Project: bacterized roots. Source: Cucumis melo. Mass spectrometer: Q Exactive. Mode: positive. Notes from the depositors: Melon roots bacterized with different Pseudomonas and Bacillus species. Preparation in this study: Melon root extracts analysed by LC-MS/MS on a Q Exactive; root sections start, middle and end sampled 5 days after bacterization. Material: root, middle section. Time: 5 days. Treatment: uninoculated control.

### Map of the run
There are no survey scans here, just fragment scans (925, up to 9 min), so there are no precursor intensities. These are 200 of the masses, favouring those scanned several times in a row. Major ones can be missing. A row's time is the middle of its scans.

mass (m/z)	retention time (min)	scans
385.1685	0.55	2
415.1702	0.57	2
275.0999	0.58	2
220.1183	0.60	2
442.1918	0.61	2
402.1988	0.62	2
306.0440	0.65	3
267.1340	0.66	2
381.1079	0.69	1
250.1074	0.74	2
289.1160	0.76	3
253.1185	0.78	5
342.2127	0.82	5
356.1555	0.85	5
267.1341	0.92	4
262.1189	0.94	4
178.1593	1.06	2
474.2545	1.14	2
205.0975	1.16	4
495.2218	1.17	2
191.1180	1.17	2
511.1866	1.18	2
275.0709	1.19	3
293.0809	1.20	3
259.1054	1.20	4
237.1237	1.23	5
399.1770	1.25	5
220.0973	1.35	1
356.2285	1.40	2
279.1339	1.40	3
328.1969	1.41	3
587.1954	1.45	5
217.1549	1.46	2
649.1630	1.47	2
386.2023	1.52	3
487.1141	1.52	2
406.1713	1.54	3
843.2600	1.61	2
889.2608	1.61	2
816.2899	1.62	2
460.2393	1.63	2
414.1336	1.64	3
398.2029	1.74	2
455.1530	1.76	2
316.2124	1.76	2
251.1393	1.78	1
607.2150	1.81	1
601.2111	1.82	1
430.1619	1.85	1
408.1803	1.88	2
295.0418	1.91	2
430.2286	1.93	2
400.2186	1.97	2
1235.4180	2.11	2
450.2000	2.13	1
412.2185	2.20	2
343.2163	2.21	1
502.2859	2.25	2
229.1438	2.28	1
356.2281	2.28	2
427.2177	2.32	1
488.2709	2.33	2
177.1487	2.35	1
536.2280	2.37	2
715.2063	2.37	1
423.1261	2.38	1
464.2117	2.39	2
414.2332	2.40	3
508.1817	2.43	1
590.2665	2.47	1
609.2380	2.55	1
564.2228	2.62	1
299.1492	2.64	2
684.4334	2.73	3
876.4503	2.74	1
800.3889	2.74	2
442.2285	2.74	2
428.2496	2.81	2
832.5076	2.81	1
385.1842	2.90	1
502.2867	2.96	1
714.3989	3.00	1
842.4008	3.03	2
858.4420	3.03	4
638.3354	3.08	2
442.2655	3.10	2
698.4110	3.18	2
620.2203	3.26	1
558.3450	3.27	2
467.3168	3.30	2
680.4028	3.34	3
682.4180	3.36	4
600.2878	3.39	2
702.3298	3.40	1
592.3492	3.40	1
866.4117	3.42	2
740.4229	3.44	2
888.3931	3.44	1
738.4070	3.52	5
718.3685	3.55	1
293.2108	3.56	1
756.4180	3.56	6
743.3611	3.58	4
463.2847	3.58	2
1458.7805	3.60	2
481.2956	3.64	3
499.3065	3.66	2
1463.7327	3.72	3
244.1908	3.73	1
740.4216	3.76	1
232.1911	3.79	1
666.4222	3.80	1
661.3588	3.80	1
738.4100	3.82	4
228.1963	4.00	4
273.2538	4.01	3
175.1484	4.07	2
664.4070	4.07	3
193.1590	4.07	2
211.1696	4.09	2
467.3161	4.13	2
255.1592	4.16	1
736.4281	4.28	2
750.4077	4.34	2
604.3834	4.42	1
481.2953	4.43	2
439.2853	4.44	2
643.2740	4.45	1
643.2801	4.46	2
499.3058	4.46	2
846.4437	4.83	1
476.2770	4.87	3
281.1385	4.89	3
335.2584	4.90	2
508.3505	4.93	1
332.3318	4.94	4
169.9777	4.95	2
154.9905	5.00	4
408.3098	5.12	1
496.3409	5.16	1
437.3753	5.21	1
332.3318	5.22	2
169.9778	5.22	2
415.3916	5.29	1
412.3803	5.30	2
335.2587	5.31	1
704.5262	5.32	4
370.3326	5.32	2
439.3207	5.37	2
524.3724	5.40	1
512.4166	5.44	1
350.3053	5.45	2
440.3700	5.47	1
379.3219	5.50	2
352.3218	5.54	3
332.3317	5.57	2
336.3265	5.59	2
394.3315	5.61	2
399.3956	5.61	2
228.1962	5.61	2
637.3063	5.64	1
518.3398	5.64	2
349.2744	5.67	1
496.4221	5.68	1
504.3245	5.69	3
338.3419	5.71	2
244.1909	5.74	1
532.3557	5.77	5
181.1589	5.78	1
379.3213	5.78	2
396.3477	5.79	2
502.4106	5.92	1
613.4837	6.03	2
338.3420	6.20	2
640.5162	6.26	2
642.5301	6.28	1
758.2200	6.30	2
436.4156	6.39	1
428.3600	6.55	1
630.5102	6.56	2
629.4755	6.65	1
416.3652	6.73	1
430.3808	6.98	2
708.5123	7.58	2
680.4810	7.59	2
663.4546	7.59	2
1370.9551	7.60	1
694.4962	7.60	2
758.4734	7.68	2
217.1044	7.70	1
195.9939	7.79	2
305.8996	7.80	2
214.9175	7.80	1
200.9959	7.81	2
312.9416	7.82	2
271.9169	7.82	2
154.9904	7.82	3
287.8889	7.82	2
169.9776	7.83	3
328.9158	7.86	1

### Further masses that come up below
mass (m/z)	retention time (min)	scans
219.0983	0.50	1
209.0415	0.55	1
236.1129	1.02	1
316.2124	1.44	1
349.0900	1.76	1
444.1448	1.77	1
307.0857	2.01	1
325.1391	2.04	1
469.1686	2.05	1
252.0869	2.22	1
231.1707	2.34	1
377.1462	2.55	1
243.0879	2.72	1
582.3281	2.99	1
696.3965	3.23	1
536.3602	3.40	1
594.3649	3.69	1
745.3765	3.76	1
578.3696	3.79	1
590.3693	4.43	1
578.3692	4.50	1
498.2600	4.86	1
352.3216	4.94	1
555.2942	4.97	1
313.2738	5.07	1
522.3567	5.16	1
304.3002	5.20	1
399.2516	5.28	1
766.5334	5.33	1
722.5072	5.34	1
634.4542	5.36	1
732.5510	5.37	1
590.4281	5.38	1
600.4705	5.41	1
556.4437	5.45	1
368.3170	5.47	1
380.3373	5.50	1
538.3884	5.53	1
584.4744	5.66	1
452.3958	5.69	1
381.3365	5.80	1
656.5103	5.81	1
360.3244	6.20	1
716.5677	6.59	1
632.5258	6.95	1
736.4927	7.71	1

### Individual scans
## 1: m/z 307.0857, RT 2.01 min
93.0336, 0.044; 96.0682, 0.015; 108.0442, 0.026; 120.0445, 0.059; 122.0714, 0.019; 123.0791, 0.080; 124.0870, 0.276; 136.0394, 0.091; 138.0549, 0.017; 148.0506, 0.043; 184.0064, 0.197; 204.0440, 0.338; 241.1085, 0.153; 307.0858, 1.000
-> [M+H]+ of C13H14N4O3S, probably Cc1cc(C)nc(NS(=O)(=O)c2ccc(NC=O)cc2)n1. Likely class: Benzene and substituted derivatives.
Peak formulas, by exact mass:
93.0336 C6H5O+
108.0442 C6H6NO+
120.0445 C7H6NO+ (piece *c1ccc(NC=O)cc1)
122.0714 C6H8N3+ (piece *Nc1nc(C)cc(C)n1)
123.0791 C6H9N3+•
124.0870 C6H10N3+ (piece *Nc1nc(C)cc(C)n1)
136.0394 C7H6NO2+
138.0549 C7H8NO2+
148.0506 C7H6N3O+
184.0064 C7H6NO3S+ (piece *S(=O)(=O)c1ccc(NC=O)cc1)
204.0440 C6H10N3O3S+
241.1085 C13H13N4O+ (H2O2S lost)
307.0858 C13H15N4O3S+ (precursor)
Candidates for C13H14N4O3S [M+H]+, with the chance of each:
Cc1cc(C)nc(NS(=O)(=O)c2ccc(NC=O)cc2)n1 (73%)
something else (27%)

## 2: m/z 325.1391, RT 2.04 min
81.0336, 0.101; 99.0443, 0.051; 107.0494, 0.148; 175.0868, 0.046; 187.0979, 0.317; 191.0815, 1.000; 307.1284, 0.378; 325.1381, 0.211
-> Tentatively Quinoxalinedione + 2Methyl +, Cc1cc2[nH]c(=O)c(=O)n(CC(O)C(O)C(O)CO)c2cc1C (C15H20N2O6, [M+H]+). This scan alone may not settle the call.
Peak formulas, by exact mass:
81.0336 C5H5O+
99.0443 C5H7O2+
107.0494 C7H7O+
175.0868 C10H11N2O+
191.0815 C10H11N2O2+
307.1284 C15H19N2O5+ (H2O lost)
325.1381 C15H21N2O6+ (precursor)
Candidates for C15H20N2O6 [M+H]+, with the chance of each:
Quinoxalinedione + 2Methyl +, Cc1cc2[nH]c(=O)c(=O)n(CC(O)C(O)C(O)CO)c2cc1C (66%)
something else (34%)

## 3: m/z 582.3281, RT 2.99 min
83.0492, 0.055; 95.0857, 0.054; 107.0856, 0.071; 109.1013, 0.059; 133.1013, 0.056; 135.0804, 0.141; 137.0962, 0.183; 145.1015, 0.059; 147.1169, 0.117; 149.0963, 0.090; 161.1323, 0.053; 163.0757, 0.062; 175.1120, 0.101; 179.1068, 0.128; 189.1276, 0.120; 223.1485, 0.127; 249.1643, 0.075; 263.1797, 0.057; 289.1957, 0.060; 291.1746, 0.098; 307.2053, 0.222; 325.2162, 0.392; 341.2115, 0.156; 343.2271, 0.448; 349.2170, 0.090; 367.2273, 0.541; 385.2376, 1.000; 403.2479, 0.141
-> Tentatively CC(=O)C1C(O)CC2(C)C3CC=C4C(CC(OC5OC(CO)C(O)C(O)C5O)C(=O)C4(C)C)C3(C)C(=O)CC12C or a related isomer (C30H44O10, [M+NH4]+). Likely class: Steroids and steroid derivatives.
Peak formulas, by exact mass:
83.0492 C5H7O+
95.0857 C7H11+
107.0856 C8H11+
109.1013 C8H13+
133.1013 C10H13+
135.0804 C9H11O+
137.0962 C9H13O+
145.1015 C11H13+
147.1169 C11H15+
149.0963 C10H13O+
161.1323 C12H17+
163.0757 C10H11O2+
175.1120 C12H15O+
179.1068 C11H15O2+
189.1276 C13H17O+
223.1485 C17H19+
249.1643 C19H21+
263.1797 C20H23+
289.1957 C22H25+
291.1746 C21H23O+
307.2053 C22H27O+
325.2162 C22H29O2+
341.2115 C22H29O3+
343.2271 C22H31O3+
385.2376 C24H33O4+
403.2479 C24H35O5+
Candidates for C30H44O10 [M+NH4]+, with the chance of each:
CC(=O)C1C(O)CC2(C)C3CC=C4C(CC(OC5OC(CO)C(O)C(O)C5O)C(=O)C4(C)C)C3(C)C(=O)CC12C (39%)
something else (61%)

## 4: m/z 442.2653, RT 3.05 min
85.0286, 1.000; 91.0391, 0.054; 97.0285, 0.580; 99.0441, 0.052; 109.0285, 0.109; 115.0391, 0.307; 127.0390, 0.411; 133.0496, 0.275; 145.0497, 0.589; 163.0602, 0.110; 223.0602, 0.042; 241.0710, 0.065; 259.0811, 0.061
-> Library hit: 2-octoxy-6-[[(2S,3R,4S,5R)-3,4,5-trihydroxyoxan-2-yl]oxymethyl]oxane-3,4,5-triol; C19H36O10; [M+NH4]+; C(CCCCC)CCOC1OC(COC2OCC(O)C(O)C2O)C(O)C(O)C1O. No standard was run, so an isomer is possible. Belongs to Fatty Acyls.
Peak formulas, by exact mass:
85.0286 C4H5O2+
91.0391 C3H7O3+
97.0285 C5H5O2+
99.0441 C5H7O2+
109.0285 C6H5O2+
115.0391 C5H7O3+
127.0390 C6H7O3+
133.0496 C5H9O4+
145.0497 C6H9O4+
163.0602 C6H11O5+
223.0602 C11H11O5+
241.0710 C11H13O6+

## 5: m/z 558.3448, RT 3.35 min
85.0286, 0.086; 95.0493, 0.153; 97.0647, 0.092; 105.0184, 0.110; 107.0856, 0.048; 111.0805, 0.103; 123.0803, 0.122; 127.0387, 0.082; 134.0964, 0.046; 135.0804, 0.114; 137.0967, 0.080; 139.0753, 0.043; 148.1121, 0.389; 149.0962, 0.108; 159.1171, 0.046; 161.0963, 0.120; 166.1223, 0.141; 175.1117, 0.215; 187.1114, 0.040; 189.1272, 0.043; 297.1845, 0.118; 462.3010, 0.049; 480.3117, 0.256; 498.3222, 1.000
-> [M+H]+ of C32H47NO7, probably CC(=O)OC(C)(C)C=CC(=O)C(C)(O)C1C(O)CC2(C)C3CC=C4C(CC(N)C(=O)C4(C)C)C3(C)C(=O)CC12C. Likely class: Steroids and steroid derivatives.
Peak formulas, by exact mass:
85.0286 C4H5O2+
95.0493 C6H7O+
97.0647 C6H9O+
105.0184 C3H5O4+
107.0856 C8H11+
111.0805 C7H11O+
123.0803 C8H11O+
127.0387 C6H7O3+
134.0964 C9H12N+
135.0804 C9H11O+
137.0967 C9H13O+
139.0753 C8H11O2+
148.1121 C10H14N+
149.0962 C10H13O+
159.1171 C12H15+
161.0963 C11H13O+
166.1223 C10H16NO+
175.1117 C12H15O+
187.1114 C13H15O+
189.1272 C13H17O+
297.1845 C20H25O2+
462.3010 C30H40NO3+
480.3117 C30H42NO4+ (C2H6O3 lost)
498.3222 C30H44NO5+ (C2H4O2 lost)
Candidates for C32H47NO7 [M+H]+, with the chance of each:
CC(=O)OC(C)(C)C=CC(=O)C(C)(O)C1C(O)CC2(C)C3CC=C4C(CC(N)C(=O)C4(C)C)C3(C)C(=O)CC12C (71%)
something else (29%)

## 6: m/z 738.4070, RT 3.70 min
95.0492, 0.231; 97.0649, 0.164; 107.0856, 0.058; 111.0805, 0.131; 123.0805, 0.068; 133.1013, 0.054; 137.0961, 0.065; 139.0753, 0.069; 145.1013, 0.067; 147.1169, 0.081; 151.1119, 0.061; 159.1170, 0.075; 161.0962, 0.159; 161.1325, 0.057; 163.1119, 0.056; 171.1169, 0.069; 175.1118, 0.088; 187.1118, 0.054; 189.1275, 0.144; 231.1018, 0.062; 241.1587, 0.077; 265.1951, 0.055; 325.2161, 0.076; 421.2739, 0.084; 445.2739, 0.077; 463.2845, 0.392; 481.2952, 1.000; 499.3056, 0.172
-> C38H56O13, seen as [M+NH4]+. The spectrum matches Cucurbitacin B 2-O-beta-D-glucoside, CC(=O)OC(C)(C)C=CC(=O)C(C)(O)C1C(O)CC2(C)C3CC=C4C(CC(OC5OC(CO)C(O)C(O)C5O)C(=O)C4(C)C)C3(C)C(=O)CC12C (MSI level 2). Isomers are not excluded. (Steroids and steroid derivatives).
Peak formulas, by exact mass:
95.0492 C6H7O+
97.0649 C6H9O+
107.0856 C8H11+
111.0805 C7H11O+
123.0805 C8H11O+
133.1013 C10H13+
137.0961 C9H13O+
139.0753 C8H11O2+
145.1013 C11H13+
147.1169 C11H15+
151.1119 C10H15O+
159.1170 C12H15+
161.0962 C11H13O+
161.1325 C12H17+
163.1119 C11H15O+
171.1169 C13H15+
175.1118 C12H15O+
187.1118 C13H15O+
189.1275 C13H17O+
231.1018 C14H15O3+
241.1587 C17H21O+
265.1951 C20H25+
325.2161 C22H29O2+
421.2739 C28H37O3+
481.2952 C30H41O5+

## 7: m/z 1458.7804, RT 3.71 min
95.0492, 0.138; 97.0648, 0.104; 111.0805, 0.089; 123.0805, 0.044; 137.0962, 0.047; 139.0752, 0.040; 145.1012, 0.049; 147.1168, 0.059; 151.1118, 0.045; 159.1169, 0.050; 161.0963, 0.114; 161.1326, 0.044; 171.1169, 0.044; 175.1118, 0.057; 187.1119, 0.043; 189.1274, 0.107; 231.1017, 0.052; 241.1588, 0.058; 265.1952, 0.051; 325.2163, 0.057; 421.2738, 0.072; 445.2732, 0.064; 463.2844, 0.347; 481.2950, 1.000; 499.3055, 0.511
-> Comes out with scan 6, and together they fit one molecule, C38H56O13, as [M+NH4]+ there and [2M+NH4]+ here. Tentatively Cucurbitacin B 2-O-beta-D-glucoside, CC(=O)OC(C)(C)C=CC(=O)C(C)(O)C1C(O)CC2(C)C3CC=C4C(CC(OC5OC(CO)C(O)C(O)C5O)C(=O)C4(C)C)C3(C)C(=O)CC12C or a related isomer (C38H56O13, [2M+NH4]+). Likely class: Steroids and steroid derivatives. Another ion of the same compound would help confirm this.
Peak formulas, by exact mass:
95.0492 C6H7O+
97.0648 C6H9O+
111.0805 C7H11O+
123.0805 C8H11O+
137.0962 C9H13O+
139.0752 C8H11O2+
145.1012 C11H13+
147.1168 C11H15+
151.1118 C10H15O+
159.1169 C12H15+
161.0963 C11H13O+
161.1326 C12H17+
171.1169 C13H15+
175.1118 C12H15O+
187.1119 C13H15O+
189.1274 C13H17O+
231.1017 C14H15O3+
241.1588 C17H21O+
265.1952 C20H25+
325.2163 C22H29O2+
421.2738 C28H37O3+
445.2732 C30H37O3+
463.2844 C30H39O4+
481.2950 C30H41O5+
499.3055 C30H43O6+

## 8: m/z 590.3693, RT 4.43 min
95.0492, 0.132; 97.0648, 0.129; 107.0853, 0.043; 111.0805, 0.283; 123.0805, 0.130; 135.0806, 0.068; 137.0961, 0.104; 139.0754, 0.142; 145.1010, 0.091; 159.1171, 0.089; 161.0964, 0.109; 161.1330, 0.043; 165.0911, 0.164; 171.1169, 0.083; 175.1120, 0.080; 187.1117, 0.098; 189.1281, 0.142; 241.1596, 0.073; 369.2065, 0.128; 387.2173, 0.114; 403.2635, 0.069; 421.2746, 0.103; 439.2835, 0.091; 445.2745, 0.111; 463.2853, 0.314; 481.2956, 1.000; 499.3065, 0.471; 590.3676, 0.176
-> Tentatively CCC(=O)OC(C)(C)C=CC(=O)C(C)(O)C1C(O)CC2(C)C3CC=C4C(CC(O)C(=O)C4(C)C)C3(C)C(=O)CC12C (C33H48O8, [M+NH4]+). Likely class: Steroids and steroid derivatives.
Peak formulas, by exact mass:
95.0492 C6H7O+
97.0648 C6H9O+
107.0853 C8H11+
111.0805 C7H11O+
123.0805 C8H11O+
135.0806 C9H11O+
137.0961 C9H13O+
139.0754 C8H11O2+
145.1010 C11H13+
159.1171 C12H15+
161.0964 C11H13O+
161.1330 C12H17+
165.0911 C10H13O2+
171.1169 C13H15+
175.1120 C12H15O+
187.1117 C13H15O+
189.1281 C13H17O+
241.1596 C17H21O+
369.2065 C23H29O4+
387.2173 C23H31O5+
439.2835 C28H39O4+
445.2745 C30H37O3+
463.2853 C30H39O4+
481.2956 C30H41O5+
499.3065 C30H43O6+ (C3H9NO2 lost)
590.3676 C33H52NO8+ (precursor)
Candidates for C33H48O8 [M+NH4]+, with the chance of each:
CCC(=O)OC(C)(C)C=CC(=O)C(C)(O)C1C(O)CC2(C)C3CC=C4C(CC(O)C(=O)C4(C)C)C3(C)C(=O)CC12C (62%)
something else (38%)

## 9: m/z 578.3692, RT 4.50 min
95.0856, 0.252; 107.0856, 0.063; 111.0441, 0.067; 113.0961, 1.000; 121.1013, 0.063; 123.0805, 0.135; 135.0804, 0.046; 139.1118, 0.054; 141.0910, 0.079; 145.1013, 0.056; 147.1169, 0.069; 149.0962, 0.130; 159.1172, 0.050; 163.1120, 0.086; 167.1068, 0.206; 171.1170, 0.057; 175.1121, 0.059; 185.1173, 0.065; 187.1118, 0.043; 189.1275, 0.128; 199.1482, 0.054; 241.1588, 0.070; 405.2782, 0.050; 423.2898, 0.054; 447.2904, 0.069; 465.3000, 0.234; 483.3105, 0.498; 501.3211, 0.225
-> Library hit: Dihydrocucurbitacin b; C32H48O8; [M+NH4]+; CC(=O)OC(C)(C)CCC(=O)C(C)(O)C1C(O)CC2(C)C3CC=C4C(CC(O)C(=O)C4(C)C)C3(C)C(=O)CC12C. Regioisomers cannot be ruled out by MS2. (Lipids and lipid-like molecules / Steroids and steroid derivatives).
Peak formulas, by exact mass:
95.0856 C7H11+
107.0856 C8H11+
111.0441 C6H7O2+
113.0961 C7H13O+
121.1013 C9H13+
123.0805 C8H11O+
135.0804 C9H11O+
139.1118 C9H15O+
141.0910 C8H13O2+
145.1013 C11H13+
147.1169 C11H15+
149.0962 C10H13O+
159.1172 C12H15+
163.1120 C11H15O+
167.1068 C10H15O2+
171.1170 C13H15+
175.1121 C12H15O+
185.1173 C10H17O3+
187.1118 C13H15O+
189.1275 C13H17O+
199.1482 C15H19+
447.2904 C30H39O3+
465.3000 C30H41O4+
483.3105 C30H43O5+
501.3211 C30H45O6+ (C2H7NO2 lost)

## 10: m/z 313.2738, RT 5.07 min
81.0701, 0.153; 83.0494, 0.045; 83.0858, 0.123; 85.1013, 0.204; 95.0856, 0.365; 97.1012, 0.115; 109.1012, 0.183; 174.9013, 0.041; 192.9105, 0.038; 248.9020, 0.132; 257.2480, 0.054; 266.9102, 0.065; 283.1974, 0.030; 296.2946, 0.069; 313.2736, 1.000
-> A weak lead: MG 16:0, C19H38O4, [M+H-H2O]+.
Peak formulas, by exact mass:
81.0701 C6H9+
83.0494 C5H7O+
83.0858 C6H11+
85.1013 C6H13+
95.0856 C7H11+
97.1012 C7H13+
109.1012 C8H13+
257.2480 C16H33O2+ (C3H4O lost)
313.2736 C19H37O3+ (precursor)

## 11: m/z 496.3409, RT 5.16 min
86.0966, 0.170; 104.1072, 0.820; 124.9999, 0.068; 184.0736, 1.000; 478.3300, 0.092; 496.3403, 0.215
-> [M+H]+ of LPC 16:0, C24H50NO7P (rule-based lipid annotation). Branching and the place of the chain on the backbone are not determined.
Peak formulas, by exact mass:
86.0966 C5H12N+
104.1072 C5H14NO+
124.9999 C2H6O4P+
184.0736 C5H15NO4P+
478.3300 C24H49NO6P+ (H2O lost)
496.3403 C24H51NO7P+ (precursor)

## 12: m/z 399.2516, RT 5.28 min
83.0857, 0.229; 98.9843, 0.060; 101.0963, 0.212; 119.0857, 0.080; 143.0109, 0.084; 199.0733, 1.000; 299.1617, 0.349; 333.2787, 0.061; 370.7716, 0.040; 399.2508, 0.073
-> Level 2: Tri(butoxyethyl)phosphate | C18H39O7P | [M+H]+ | CCCCOCCOP(=O)(OCCOCCCC)OCCOCCCC Stereochemistry is not determined. Compound class: Organic acids and derivatives / Organic phosphoric acids and derivatives.
Peak formulas, by exact mass:
83.0857 C6H11+
98.9843 H4O4P+
101.0963 C6H13O+ (piece *CCOCCCC)
143.0109 C2H8O5P+
199.0733 C6H16O5P+
299.1617 C12H28O6P+ (piece *OP(=O)(OCCOCCCC)OCCOCCCC)
399.2508 C18H40O7P+ (precursor)

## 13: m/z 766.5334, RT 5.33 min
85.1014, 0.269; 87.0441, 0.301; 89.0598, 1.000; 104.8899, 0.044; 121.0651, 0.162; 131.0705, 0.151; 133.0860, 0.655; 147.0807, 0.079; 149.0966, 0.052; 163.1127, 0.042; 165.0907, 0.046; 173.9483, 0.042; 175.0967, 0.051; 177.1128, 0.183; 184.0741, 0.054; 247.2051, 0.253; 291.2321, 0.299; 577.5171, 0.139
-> Tentatively CCCCCCCCCc1ccc(OCCOCCOCCOCCOCCOCCOCCOCCOCCOCCOCCOCCO)cc1 or a related isomer (C39H72O13, [M+NH4]+).
Peak formulas, by exact mass:
85.1014 C6H13+
87.0441 C4H7O2+
89.0598 C4H9O2+
121.0651 C8H9O+
131.0705 C6H11O3+
133.0860 C6H13O3+
147.0807 C10H11O+
149.0966 C10H13O+
163.1127 C11H15O+
165.0907 C10H13O2+
175.0967 C8H15O4+
177.1128 C8H17O4+
247.2051 C17H27O+
291.2321 C19H31O2+
577.5171 C37H69O4+
Candidates for C39H72O13 [M+NH4]+, with the chance of each:
CCCCCCCCCc1ccc(OCCOCCOCCOCCOCCOCCOCCOCCOCCOCCOCCOCCO)cc1 (33%)
CCCCCCC(C)(C)c1ccc(OCCOCCOCCOCCOCCOCCOCCOCCOCCOCCOCCOCCO)cc1 (4%)
something else (63%)

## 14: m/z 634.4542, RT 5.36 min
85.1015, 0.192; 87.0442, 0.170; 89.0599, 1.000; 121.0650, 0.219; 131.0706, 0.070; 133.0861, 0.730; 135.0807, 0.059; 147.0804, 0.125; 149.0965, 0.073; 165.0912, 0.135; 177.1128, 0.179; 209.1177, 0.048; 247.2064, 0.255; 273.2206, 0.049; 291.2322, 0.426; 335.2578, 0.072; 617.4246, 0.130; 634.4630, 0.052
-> Putatively Nonoxynol-9 (C33H60O10, [M+NH4]+): C(COCCOCCOCCOCCOc1ccc(CCCCCCCCC)cc1)OCCOCCOCCOCCO. Compound class: Phenol ethers.
Peak formulas, by exact mass:
85.1015 C6H13+ (piece *CCCCCC)
87.0442 C4H7O2+
89.0599 C4H9O2+ (piece *CCOCCO)
121.0650 C8H9O+
131.0706 C6H11O3+
133.0861 C6H13O3+ (piece *CCOCCOCCO)
135.0807 C9H11O+
147.0804 C10H11O+
149.0965 C10H13O+
165.0912 C10H13O2+
177.1128 C8H17O4+ (piece *CCOCCOCCOCCO)
209.1177 C12H17O3+
247.2064 C17H27O+ (piece *CCOc1ccc(CCCCCCCCC)cc1)
273.2206 C19H29O+
291.2322 C19H31O2+ (piece *CCOCCOc1ccc(CCCCCCCCC)cc1)
335.2578 C21H35O3+ (piece *CCOCCOCCOc1ccc(CCCCCCCCC)cc1)
617.4246 C33H61O10+ (NH3 lost)

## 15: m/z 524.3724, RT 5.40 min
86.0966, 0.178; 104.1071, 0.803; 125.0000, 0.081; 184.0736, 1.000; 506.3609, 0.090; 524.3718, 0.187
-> Fragments are those of a lysophosphatidylcholine. Mass fits LPC 18:0, C26H54NO7P, as [M+H]+.
Peak formulas, by exact mass:
86.0966 C5H12N+
104.1071 C5H14NO+
125.0000 C2H6O4P+
184.0736 C5H15NO4P+
506.3609 C26H53NO6P+ (H2O lost)
524.3718 C26H55NO7P+ (precursor)

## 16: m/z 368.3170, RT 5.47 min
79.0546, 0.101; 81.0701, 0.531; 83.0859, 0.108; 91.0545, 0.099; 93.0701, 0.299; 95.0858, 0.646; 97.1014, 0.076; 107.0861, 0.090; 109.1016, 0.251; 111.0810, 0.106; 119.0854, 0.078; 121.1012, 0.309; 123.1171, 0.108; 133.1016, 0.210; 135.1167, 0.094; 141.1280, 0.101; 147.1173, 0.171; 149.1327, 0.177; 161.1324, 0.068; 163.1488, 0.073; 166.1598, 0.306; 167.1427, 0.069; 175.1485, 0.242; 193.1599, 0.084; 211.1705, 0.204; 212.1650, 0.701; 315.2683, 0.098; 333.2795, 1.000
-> A weak lead: FA 20:1 amide of glycine, C22H41NO3, [M+H]+.
Peak formulas, by exact mass:
79.0546 C6H7+
81.0701 C6H9+
83.0859 C6H11+
91.0545 C7H7+
93.0701 C7H9+
95.0858 C7H11+
97.1014 C7H13+
107.0861 C8H11+
109.1016 C8H13+
111.0810 C7H11O+
119.0854 C9H11+
121.1012 C9H13+
123.1171 C9H15+
133.1016 C10H13+
135.1167 C10H15+
141.1280 C9H17O+
147.1173 C11H15+
149.1327 C11H17+
161.1324 C12H17+
163.1488 C12H19+
166.1598 C11H20N+
167.1427 C11H19O+
175.1485 C13H19+
212.1650 C12H22NO2+
315.2683 C22H35O+ (2 H2O + NH3 lost)
333.2795 C22H37O2+ (H2O + NH3 lost)

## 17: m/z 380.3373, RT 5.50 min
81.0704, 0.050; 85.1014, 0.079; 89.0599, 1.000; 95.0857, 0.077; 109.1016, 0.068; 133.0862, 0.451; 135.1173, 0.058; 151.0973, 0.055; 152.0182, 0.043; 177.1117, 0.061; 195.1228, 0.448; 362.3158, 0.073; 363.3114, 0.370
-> Likely 3,6,9,12-Tetraoxatetracosan-1-ol, CCCCCCCCCCCCOCCOCCOCCOCCO or a close isomer (C20H42O5, [M+NH4]+). Likely class: Organooxygen compounds.
Peak formulas, by exact mass:
81.0704 C6H9+
85.1014 C6H13+
95.0857 C7H11+
109.1016 C8H13+
135.1173 C10H15+
151.0973 C6H15O4+
195.1228 C8H19O5+
363.3114 C20H43O5+ (NH3 lost)

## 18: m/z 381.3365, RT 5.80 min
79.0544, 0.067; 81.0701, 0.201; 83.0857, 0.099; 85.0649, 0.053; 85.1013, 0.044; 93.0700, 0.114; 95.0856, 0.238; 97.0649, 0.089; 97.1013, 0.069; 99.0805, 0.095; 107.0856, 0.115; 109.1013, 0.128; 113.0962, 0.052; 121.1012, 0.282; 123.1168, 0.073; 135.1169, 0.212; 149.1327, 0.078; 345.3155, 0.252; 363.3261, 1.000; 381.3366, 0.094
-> A weak lead: FA 24:1;O2, C24H46O4, [M+H-H2O]+.
Peak formulas, by exact mass:
79.0544 C6H7+
81.0701 C6H9+
83.0857 C6H11+
85.0649 C5H9O+
85.1013 C6H13+
93.0700 C7H9+
95.0856 C7H11+
97.0649 C6H9O+
97.1013 C7H13+
99.0805 C6H11O+
107.0856 C8H11+
109.1013 C8H13+
113.0962 C7H13O+
121.1012 C9H13+
123.1168 C9H15+
135.1169 C10H15+
149.1327 C11H17+
345.3155 C24H41O+ (2 H2O lost)
363.3261 C24H43O2+ (H2O lost)
381.3366 C24H45O3+ (precursor)

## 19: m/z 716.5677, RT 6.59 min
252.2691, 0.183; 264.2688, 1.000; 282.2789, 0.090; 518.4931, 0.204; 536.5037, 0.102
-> Probably HexCer 34:1;O3, C40H77NO9, as [M+H]+.
Peak formulas, by exact mass:
252.2691 C17H34N+
264.2688 C18H34N+
282.2789 C18H36NO+
518.4931 C34H64NO2+
536.5037 C34H66NO3+

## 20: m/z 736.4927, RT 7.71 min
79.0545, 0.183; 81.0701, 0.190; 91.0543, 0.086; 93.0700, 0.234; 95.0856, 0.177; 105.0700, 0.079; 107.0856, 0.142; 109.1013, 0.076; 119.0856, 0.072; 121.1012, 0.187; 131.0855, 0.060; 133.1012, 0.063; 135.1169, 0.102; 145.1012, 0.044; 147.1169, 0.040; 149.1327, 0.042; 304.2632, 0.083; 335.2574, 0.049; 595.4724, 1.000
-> [M+H]+ of PE 36:6, C41H70NO8P (rule-based lipid annotation). Only the total of carbons and double bonds is known.
Peak formulas, by exact mass:
79.0545 C6H7+
81.0701 C6H9+
91.0543 C7H7+
93.0700 C7H9+
95.0856 C7H11+
105.0700 C8H9+
107.0856 C8H11+
109.1013 C8H13+
119.0856 C9H11+
121.1012 C9H13+
131.0855 C10H11+
133.1012 C10H13+
135.1169 C10H15+
145.1012 C11H13+
147.1169 C11H15+
149.1327 C11H17+
304.2632 C20H34NO+
335.2574 C21H35O3+
595.4724 C39H63O4+

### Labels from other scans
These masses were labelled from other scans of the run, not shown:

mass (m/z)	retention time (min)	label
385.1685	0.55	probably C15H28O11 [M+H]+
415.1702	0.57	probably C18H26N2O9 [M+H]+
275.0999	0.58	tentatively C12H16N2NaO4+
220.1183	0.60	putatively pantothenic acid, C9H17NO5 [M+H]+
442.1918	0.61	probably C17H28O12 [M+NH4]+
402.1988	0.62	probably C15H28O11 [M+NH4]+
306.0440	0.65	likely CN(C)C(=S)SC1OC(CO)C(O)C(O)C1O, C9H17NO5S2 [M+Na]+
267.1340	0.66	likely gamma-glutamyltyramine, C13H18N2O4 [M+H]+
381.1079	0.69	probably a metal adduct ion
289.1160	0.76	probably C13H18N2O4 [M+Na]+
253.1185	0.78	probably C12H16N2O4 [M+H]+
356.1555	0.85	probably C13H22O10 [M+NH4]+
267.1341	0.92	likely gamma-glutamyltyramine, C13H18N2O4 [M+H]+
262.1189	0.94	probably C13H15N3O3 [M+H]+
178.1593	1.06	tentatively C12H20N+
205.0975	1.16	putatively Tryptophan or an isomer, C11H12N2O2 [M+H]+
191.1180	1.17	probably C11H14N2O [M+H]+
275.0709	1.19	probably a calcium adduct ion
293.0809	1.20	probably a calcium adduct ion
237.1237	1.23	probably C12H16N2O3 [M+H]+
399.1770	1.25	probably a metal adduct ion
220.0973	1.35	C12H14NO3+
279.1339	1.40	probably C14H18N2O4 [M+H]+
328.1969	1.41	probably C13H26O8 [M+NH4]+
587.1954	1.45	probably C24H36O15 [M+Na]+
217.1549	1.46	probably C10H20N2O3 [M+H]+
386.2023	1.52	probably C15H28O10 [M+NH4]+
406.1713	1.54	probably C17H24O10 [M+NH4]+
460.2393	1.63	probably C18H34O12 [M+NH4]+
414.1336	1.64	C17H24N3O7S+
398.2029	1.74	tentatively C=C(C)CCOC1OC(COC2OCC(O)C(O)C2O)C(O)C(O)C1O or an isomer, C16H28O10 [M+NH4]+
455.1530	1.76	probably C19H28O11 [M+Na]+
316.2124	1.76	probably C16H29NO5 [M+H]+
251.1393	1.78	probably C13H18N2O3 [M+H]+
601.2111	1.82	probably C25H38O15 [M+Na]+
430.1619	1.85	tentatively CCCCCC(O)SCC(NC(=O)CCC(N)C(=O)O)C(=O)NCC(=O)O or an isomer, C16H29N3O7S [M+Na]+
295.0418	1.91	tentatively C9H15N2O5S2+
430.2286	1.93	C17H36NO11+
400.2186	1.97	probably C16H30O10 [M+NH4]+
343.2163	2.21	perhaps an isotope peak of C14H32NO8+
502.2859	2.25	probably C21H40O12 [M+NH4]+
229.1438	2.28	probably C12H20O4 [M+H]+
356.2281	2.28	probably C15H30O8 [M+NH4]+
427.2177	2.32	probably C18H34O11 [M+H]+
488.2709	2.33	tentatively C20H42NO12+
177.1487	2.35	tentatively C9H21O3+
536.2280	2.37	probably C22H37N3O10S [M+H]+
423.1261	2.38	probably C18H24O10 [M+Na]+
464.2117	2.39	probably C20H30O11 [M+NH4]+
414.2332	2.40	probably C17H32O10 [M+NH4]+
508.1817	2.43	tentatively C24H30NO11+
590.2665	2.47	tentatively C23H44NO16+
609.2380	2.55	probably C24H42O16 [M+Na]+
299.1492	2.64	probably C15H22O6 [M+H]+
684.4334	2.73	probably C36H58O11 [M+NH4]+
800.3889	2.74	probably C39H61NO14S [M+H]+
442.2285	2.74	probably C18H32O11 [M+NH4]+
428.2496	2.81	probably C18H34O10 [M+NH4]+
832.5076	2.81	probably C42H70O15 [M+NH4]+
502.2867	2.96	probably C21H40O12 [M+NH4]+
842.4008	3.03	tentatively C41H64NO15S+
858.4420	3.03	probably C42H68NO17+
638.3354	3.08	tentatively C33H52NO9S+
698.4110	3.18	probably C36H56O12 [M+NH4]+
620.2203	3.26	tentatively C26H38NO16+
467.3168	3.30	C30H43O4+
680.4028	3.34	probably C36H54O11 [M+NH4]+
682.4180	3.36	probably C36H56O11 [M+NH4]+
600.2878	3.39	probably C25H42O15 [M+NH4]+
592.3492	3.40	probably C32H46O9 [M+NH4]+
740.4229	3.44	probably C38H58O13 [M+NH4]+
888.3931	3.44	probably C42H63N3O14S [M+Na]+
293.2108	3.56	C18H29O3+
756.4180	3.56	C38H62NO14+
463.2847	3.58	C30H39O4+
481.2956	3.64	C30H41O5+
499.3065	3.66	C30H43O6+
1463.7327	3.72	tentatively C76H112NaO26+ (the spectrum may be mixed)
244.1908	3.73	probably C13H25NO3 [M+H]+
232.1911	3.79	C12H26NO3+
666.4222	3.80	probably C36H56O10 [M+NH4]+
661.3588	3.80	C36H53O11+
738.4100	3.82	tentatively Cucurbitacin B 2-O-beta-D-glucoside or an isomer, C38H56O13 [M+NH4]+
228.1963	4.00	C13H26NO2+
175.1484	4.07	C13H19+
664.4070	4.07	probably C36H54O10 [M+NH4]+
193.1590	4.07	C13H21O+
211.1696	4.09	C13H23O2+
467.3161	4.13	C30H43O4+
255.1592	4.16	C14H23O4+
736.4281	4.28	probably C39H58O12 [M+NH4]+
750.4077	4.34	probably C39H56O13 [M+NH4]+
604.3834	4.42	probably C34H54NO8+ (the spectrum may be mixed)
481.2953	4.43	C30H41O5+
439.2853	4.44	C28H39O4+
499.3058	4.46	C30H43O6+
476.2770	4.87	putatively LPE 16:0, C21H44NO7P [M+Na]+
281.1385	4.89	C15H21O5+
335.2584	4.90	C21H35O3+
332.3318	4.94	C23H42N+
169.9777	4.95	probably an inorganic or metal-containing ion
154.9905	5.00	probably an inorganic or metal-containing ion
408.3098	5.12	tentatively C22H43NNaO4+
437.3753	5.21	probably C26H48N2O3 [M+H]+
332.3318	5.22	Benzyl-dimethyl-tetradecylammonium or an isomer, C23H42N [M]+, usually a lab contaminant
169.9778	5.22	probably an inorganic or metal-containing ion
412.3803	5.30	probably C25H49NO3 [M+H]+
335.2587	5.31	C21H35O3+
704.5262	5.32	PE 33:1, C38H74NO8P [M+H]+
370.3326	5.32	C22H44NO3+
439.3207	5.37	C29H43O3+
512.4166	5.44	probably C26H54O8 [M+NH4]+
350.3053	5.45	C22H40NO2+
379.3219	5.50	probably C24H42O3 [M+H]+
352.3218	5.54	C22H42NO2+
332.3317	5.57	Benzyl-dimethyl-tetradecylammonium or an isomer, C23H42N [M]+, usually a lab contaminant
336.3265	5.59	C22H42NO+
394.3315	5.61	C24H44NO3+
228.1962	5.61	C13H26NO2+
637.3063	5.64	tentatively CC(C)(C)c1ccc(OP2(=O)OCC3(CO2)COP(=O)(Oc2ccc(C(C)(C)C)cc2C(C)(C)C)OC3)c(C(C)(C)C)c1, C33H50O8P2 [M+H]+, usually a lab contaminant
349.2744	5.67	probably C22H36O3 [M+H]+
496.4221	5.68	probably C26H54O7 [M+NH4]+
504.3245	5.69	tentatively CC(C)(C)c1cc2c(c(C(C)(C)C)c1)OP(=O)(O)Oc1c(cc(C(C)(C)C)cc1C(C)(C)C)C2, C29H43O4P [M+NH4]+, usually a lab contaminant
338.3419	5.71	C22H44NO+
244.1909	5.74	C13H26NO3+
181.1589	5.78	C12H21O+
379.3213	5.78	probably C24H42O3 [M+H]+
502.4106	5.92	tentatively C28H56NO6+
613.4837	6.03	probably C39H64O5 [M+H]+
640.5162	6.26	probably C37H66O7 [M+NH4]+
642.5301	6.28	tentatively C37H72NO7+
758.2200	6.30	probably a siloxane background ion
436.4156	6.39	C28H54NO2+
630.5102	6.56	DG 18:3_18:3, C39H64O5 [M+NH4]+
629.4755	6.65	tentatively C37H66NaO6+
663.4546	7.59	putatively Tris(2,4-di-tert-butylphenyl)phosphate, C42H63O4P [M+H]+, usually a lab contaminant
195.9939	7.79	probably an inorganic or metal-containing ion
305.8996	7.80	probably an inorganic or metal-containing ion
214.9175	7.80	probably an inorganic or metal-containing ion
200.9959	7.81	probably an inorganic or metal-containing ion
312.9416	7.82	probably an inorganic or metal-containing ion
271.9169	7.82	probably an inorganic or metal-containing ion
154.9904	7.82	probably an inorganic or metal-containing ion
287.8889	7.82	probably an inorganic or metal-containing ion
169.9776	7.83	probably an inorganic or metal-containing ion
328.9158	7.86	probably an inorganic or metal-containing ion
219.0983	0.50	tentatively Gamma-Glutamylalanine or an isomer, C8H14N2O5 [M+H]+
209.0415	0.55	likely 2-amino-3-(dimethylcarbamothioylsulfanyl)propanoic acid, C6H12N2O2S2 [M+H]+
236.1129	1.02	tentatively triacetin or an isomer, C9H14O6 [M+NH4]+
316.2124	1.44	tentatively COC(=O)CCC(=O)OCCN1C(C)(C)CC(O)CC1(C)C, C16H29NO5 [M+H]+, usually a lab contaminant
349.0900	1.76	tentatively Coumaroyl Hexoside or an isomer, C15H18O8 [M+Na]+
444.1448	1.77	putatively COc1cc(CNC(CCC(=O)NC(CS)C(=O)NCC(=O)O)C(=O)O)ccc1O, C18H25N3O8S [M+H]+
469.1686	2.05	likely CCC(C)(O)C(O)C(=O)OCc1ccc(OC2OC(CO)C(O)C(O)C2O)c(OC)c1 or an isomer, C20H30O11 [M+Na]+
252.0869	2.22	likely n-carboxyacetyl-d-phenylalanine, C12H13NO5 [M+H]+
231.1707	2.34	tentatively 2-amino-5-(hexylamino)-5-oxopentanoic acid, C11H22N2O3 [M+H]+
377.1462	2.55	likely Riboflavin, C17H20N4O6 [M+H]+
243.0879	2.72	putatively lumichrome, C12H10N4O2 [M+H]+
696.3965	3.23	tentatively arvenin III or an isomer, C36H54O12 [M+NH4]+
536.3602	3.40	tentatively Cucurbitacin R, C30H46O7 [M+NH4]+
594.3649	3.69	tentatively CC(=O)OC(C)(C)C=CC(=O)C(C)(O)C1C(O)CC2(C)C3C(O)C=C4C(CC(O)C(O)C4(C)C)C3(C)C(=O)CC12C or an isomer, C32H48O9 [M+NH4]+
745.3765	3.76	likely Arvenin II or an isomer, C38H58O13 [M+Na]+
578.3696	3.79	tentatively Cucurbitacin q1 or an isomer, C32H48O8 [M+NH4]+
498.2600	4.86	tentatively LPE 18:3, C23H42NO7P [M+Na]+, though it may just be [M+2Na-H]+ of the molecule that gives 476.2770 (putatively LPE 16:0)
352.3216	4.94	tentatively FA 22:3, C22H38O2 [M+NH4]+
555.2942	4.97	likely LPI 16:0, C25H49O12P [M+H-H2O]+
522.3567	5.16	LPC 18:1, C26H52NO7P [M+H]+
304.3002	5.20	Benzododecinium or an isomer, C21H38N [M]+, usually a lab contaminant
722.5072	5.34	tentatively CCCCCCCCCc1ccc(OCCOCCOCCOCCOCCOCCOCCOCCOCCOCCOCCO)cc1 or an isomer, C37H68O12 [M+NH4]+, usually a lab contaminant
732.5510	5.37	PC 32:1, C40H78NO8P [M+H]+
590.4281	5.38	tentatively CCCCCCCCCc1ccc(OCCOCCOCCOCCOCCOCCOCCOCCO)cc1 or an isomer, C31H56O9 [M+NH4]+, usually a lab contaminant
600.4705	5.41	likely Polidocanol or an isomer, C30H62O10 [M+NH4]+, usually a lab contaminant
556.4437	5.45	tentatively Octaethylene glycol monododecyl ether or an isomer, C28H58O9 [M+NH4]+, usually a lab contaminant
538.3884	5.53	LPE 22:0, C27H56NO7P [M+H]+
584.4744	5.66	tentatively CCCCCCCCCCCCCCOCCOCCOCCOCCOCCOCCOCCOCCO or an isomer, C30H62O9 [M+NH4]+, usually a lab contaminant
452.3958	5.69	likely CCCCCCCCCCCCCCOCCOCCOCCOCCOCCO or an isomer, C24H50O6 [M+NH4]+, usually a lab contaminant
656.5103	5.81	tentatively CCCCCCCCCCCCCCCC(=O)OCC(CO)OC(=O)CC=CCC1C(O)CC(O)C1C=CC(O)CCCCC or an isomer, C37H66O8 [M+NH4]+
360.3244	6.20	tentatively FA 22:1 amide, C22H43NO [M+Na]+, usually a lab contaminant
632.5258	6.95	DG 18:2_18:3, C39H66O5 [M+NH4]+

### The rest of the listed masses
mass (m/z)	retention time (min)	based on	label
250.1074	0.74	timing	probably [M+H-NH3]+ of the molecule that gives 267.1340 (likely gamma-glutamyltyramine)
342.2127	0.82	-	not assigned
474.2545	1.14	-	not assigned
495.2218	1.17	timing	probably [2M+Na]+ of the molecule that gives 237.1237 (C12H16N2O3)
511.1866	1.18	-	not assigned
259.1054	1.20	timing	probably [M+Na]+ of the molecule that gives 237.1237 (C12H16N2O3)
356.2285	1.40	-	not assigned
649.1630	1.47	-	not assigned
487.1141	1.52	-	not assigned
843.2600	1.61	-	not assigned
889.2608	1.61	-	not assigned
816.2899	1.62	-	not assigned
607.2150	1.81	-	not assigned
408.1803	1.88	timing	probably [M+H]+ of the molecule that gives 430.1619 (C16H29N3O7S)
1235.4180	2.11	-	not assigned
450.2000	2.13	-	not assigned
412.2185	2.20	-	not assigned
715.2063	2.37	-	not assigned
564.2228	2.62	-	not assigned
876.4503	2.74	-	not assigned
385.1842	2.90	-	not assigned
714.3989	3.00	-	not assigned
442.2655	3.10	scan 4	putatively 2-octoxy-6-[[(2S,3R,4S,5R)-3,4,5-trihydroxyoxan-2-yl]oxymethyl]oxane-3,4,5-triol or an isomer, C19H36O10 [M+NH4]+
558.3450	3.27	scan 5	likely CC(=O)OC(C)(C)C=CC(=O)C(C)(O)C1C(O)CC2(C)C3CC=C4C(CC(N)C(=O)C4(C)C)C3(C)C(=O)CC12C, C32H47NO7 [M+H]+
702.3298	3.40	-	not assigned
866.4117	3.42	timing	probably [M+H]+ of the molecule that gives 888.3931 (C42H63N3O14S)
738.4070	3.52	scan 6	putatively Cucurbitacin B 2-O-beta-D-glucoside or an isomer, C38H56O13 [M+NH4]+
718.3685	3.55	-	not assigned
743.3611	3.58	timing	probably [M+Na]+ of the molecule that gives 738.4070 (putatively Cucurbitacin B 2-O-beta-D-glucoside or an isomer)
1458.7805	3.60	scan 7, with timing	probably [2M+NH4]+ of the molecule that gives 738.4070 (putatively Cucurbitacin B 2-O-beta-D-glucoside or an isomer)
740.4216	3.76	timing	probably [M+NH4]+ of the molecule that gives 745.3765 (likely Arvenin II or an isomer)
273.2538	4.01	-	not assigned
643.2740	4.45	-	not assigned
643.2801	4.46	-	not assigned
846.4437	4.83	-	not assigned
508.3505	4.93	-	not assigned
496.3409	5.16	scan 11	LPC 16:0, C24H50NO7P [M+H]+
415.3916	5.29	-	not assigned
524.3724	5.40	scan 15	LPC 18:0, C26H54NO7P [M+H]+
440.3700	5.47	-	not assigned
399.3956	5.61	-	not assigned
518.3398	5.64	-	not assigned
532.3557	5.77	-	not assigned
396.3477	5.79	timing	probably [M+NH4]+ of the molecule that gives 379.3213 (C24H42O3)
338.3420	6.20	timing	probably [M+H]+ of the molecule that gives 360.3244 (tentatively FA 22:1 amide), usually a lab contaminant
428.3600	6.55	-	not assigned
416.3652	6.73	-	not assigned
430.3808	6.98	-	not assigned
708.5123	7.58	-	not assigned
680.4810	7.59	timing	probably [M+NH4]+ of the molecule that gives 663.4546 (putatively Tris(2,4-di-tert-butylphenyl)phosphate), usually a lab contaminant
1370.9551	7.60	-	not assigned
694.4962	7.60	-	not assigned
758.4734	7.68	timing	probably [M+Na]+ of the molecule that gives 736.4927 (PE 36:6)
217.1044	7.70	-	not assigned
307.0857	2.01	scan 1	likely Cc1cc(C)nc(NS(=O)(=O)c2ccc(NC=O)cc2)n1, C13H14N4O3S [M+H]+
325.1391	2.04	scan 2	tentatively Quinoxalinedione + 2Methyl +, C15H20N2O6 [M+H]+
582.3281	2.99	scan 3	tentatively CC(=O)C1C(O)CC2(C)C3CC=C4C(CC(OC5OC(CO)C(O)C(O)C5O)C(=O)C4(C)C)C3(C)C(=O)CC12C or an isomer, C30H44O10 [M+NH4]+
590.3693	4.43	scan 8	tentatively CCC(=O)OC(C)(C)C=CC(=O)C(C)(O)C1C(O)CC2(C)C3CC=C4C(CC(O)C(=O)C4(C)C)C3(C)C(=O)CC12C, C33H48O8 [M+NH4]+
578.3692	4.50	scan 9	putatively Dihydrocucurbitacin b, C32H48O8 [M+NH4]+
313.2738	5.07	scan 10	tentatively MG 16:0, C19H38O4 [M+H-H2O]+
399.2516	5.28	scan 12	putatively Tri(butoxyethyl)phosphate, C18H39O7P [M+H]+, usually a lab contaminant
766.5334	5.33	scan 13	tentatively CCCCCCCCCc1ccc(OCCOCCOCCOCCOCCOCCOCCOCCOCCOCCOCCOCCO)cc1 or an isomer, C39H72O13 [M+NH4]+, usually a lab contaminant
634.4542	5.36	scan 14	putatively Nonoxynol-9, C33H60O10 [M+NH4]+, usually a lab contaminant
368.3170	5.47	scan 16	tentatively FA 20:1 amide of glycine, C22H41NO3 [M+H]+
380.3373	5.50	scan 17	likely 3,6,9,12-Tetraoxatetracosan-1-ol or an isomer, C20H42O5 [M+NH4]+, usually a lab contaminant
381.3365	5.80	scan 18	tentatively FA 24:1;O2, C24H46O4 [M+H-H2O]+
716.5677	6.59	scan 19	likely HexCer 34:1;O3, C40H77NO9 [M+H]+
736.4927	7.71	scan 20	PE 36:6, C41H70NO8P [M+H]+

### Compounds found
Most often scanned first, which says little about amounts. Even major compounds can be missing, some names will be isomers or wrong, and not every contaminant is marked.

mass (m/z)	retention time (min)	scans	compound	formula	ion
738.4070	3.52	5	putatively Cucurbitacin B 2-O-beta-D-glucoside or an isomer	C38H56O13	[M+NH4]+
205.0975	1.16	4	putatively Tryptophan or an isomer	C11H12N2O2	[M+H]+
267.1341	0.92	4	likely gamma-glutamyltyramine	C13H18N2O4	[M+H]+
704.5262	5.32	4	PE 33:1	C38H74NO8P	[M+H]+
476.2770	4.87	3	putatively LPE 16:0	C21H44NO7P	[M+Na]+
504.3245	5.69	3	tentatively CC(C)(C)c1cc2c(c(C(C)(C)C)c1)OP(=O)(O)Oc1c(cc(C(C)(C)C)cc1C(C)(C)C)C2, usually a lab contaminant	C29H43O4P	[M+NH4]+
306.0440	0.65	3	likely CN(C)C(=S)SC1OC(CO)C(O)C(O)C1O	C9H17NO5S2	[M+Na]+
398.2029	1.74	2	tentatively C=C(C)CCOC1OC(COC2OCC(O)C(O)C2O)C(O)C(O)C1O or an isomer	C16H28O10	[M+NH4]+
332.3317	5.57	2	Benzyl-dimethyl-tetradecylammonium or an isomer, usually a lab contaminant	C23H42N	[M]+
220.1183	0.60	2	putatively pantothenic acid	C9H17NO5	[M+H]+
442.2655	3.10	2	putatively 2-octoxy-6-[[(2S,3R,4S,5R)-3,4,5-trihydroxyoxan-2-yl]oxymethyl]oxane-3,4,5-triol or an isomer	C19H36O10	[M+NH4]+
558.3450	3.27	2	likely CC(=O)OC(C)(C)C=CC(=O)C(C)(O)C1C(O)CC2(C)C3CC=C4C(CC(N)C(=O)C4(C)C)C3(C)C(=O)CC12C	C32H47NO7	[M+H]+
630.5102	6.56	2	DG 18:3_18:3	C39H64O5	[M+NH4]+
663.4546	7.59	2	putatively Tris(2,4-di-tert-butylphenyl)phosphate, usually a lab contaminant	C42H63O4P	[M+H]+
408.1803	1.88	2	tentatively CCCCCC(O)SCC(NC(=O)CCC(N)C(=O)O)C(=O)NCC(=O)O or an isomer	C16H29N3O7S	probably [M+H]+
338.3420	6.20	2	tentatively FA 22:1 amide, usually a lab contaminant	C22H43NO	probably [M+H]+
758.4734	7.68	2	PE 36:6	C41H70NO8P	probably [M+Na]+
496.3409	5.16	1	LPC 16:0	C24H50NO7P	[M+H]+
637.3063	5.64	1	tentatively CC(C)(C)c1ccc(OP2(=O)OCC3(CO2)COP(=O)(Oc2ccc(C(C)(C)C)cc2C(C)(C)C)OC3)c(C(C)(C)C)c1, usually a lab contaminant	C33H50O8P2	[M+H]+
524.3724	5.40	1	LPC 18:0	C26H54NO7P	[M+H]+
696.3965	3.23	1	tentatively arvenin III or an isomer	C36H54O12	[M+NH4]+
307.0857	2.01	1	likely Cc1cc(C)nc(NS(=O)(=O)c2ccc(NC=O)cc2)n1	C13H14N4O3S	[M+H]+
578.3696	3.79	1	tentatively Cucurbitacin q1 or an isomer	C32H48O8	[M+NH4]+
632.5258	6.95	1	DG 18:2_18:3	C39H66O5	[M+NH4]+
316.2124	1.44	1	tentatively COC(=O)CCC(=O)OCCN1C(C)(C)CC(O)CC1(C)C, usually a lab contaminant	C16H29NO5	[M+H]+
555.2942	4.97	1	likely LPI 16:0	C25H49O12P	[M+H-H2O]+
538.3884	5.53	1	LPE 22:0	C27H56NO7P	[M+H]+
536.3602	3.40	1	tentatively Cucurbitacin R	C30H46O7	[M+NH4]+
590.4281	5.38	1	tentatively CCCCCCCCCc1ccc(OCCOCCOCCOCCOCCOCCOCCOCCO)cc1 or an isomer, usually a lab contaminant	C31H56O9	[M+NH4]+
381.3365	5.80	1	tentatively FA 24:1;O2	C24H46O4	[M+H-H2O]+
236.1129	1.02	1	tentatively triacetin or an isomer	C9H14O6	[M+NH4]+
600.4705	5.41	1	likely Polidocanol or an isomer, usually a lab contaminant	C30H62O10	[M+NH4]+
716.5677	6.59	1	likely HexCer 34:1;O3	C40H77NO9	[M+H]+
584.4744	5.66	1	tentatively CCCCCCCCCCCCCCOCCOCCOCCOCCOCCOCCOCCOCCO or an isomer, usually a lab contaminant	C30H62O9	[M+NH4]+
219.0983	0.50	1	tentatively Gamma-Glutamylalanine or an isomer	C8H14N2O5	[M+H]+
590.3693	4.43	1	tentatively CCC(=O)OC(C)(C)C=CC(=O)C(C)(O)C1C(O)CC2(C)C3CC=C4C(CC(O)C(=O)C4(C)C)C3(C)C(=O)CC12C	C33H48O8	[M+NH4]+
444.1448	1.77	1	putatively COc1cc(CNC(CCC(=O)NC(CS)C(=O)NCC(=O)O)C(=O)O)ccc1O	C18H25N3O8S	[M+H]+
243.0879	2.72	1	putatively lumichrome	C12H10N4O2	[M+H]+
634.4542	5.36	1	putatively Nonoxynol-9, usually a lab contaminant	C33H60O10	[M+NH4]+
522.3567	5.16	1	LPC 18:1	C26H52NO7P	[M+H]+
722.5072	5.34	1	tentatively CCCCCCCCCc1ccc(OCCOCCOCCOCCOCCOCCOCCOCCOCCOCCOCCO)cc1 or an isomer, usually a lab contaminant	C37H68O12	[M+NH4]+
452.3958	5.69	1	likely CCCCCCCCCCCCCCOCCOCCOCCOCCOCCO or an isomer, usually a lab contaminant	C24H50O6	[M+NH4]+
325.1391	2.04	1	tentatively Quinoxalinedione + 2Methyl +	C15H20N2O6	[M+H]+
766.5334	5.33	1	tentatively CCCCCCCCCc1ccc(OCCOCCOCCOCCOCCOCCOCCOCCOCCOCCOCCOCCO)cc1 or an isomer, usually a lab contaminant	C39H72O13	[M+NH4]+
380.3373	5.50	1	likely 3,6,9,12-Tetraoxatetracosan-1-ol or an isomer, usually a lab contaminant	C20H42O5	[M+NH4]+
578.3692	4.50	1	putatively Dihydrocucurbitacin b	C32H48O8	[M+NH4]+
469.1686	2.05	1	likely CCC(C)(O)C(O)C(=O)OCc1ccc(OC2OC(CO)C(O)C(O)C2O)c(OC)c1 or an isomer	C20H30O11	[M+Na]+
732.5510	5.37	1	PC 32:1	C40H78NO8P	[M+H]+
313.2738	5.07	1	tentatively MG 16:0	C19H38O4	[M+H-H2O]+
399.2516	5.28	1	putatively Tri(butoxyethyl)phosphate, usually a lab contaminant	C18H39O7P	[M+H]+
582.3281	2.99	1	tentatively CC(=O)C1C(O)CC2(C)C3CC=C4C(CC(OC5OC(CO)C(O)C(O)C5O)C(=O)C4(C)C)C3(C)C(=O)CC12C or an isomer	C30H44O10	[M+NH4]+
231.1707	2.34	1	tentatively 2-amino-5-(hexylamino)-5-oxopentanoic acid	C11H22N2O3	[M+H]+
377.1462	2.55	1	likely Riboflavin	C17H20N4O6	[M+H]+
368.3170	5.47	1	tentatively FA 20:1 amide of glycine	C22H41NO3	[M+H]+
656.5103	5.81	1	tentatively CCCCCCCCCCCCCCCC(=O)OCC(CO)OC(=O)CC=CCC1C(O)CC(O)C1C=CC(O)CCCCC or an isomer	C37H66O8	[M+NH4]+
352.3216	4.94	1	tentatively FA 22:3	C22H38O2	[M+NH4]+
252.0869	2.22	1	likely n-carboxyacetyl-d-phenylalanine	C12H13NO5	[M+H]+
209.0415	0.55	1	likely 2-amino-3-(dimethylcarbamothioylsulfanyl)propanoic acid	C6H12N2O2S2	[M+H]+
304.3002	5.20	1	Benzododecinium or an isomer, usually a lab contaminant	C21H38N	[M]+
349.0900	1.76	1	tentatively Coumaroyl Hexoside or an isomer	C15H18O8	[M+Na]+
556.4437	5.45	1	tentatively Octaethylene glycol monododecyl ether or an isomer, usually a lab contaminant	C28H58O9	[M+NH4]+
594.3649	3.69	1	tentatively CC(=O)OC(C)(C)C=CC(=O)C(C)(O)C1C(O)CC2(C)C3C(O)C=C4C(CC(O)C(O)C4(C)C)C3(C)C(=O)CC12C or an isomer	C32H48O9	[M+NH4]+
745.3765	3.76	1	likely Arvenin II or an isomer	C38H58O13	[M+Na]+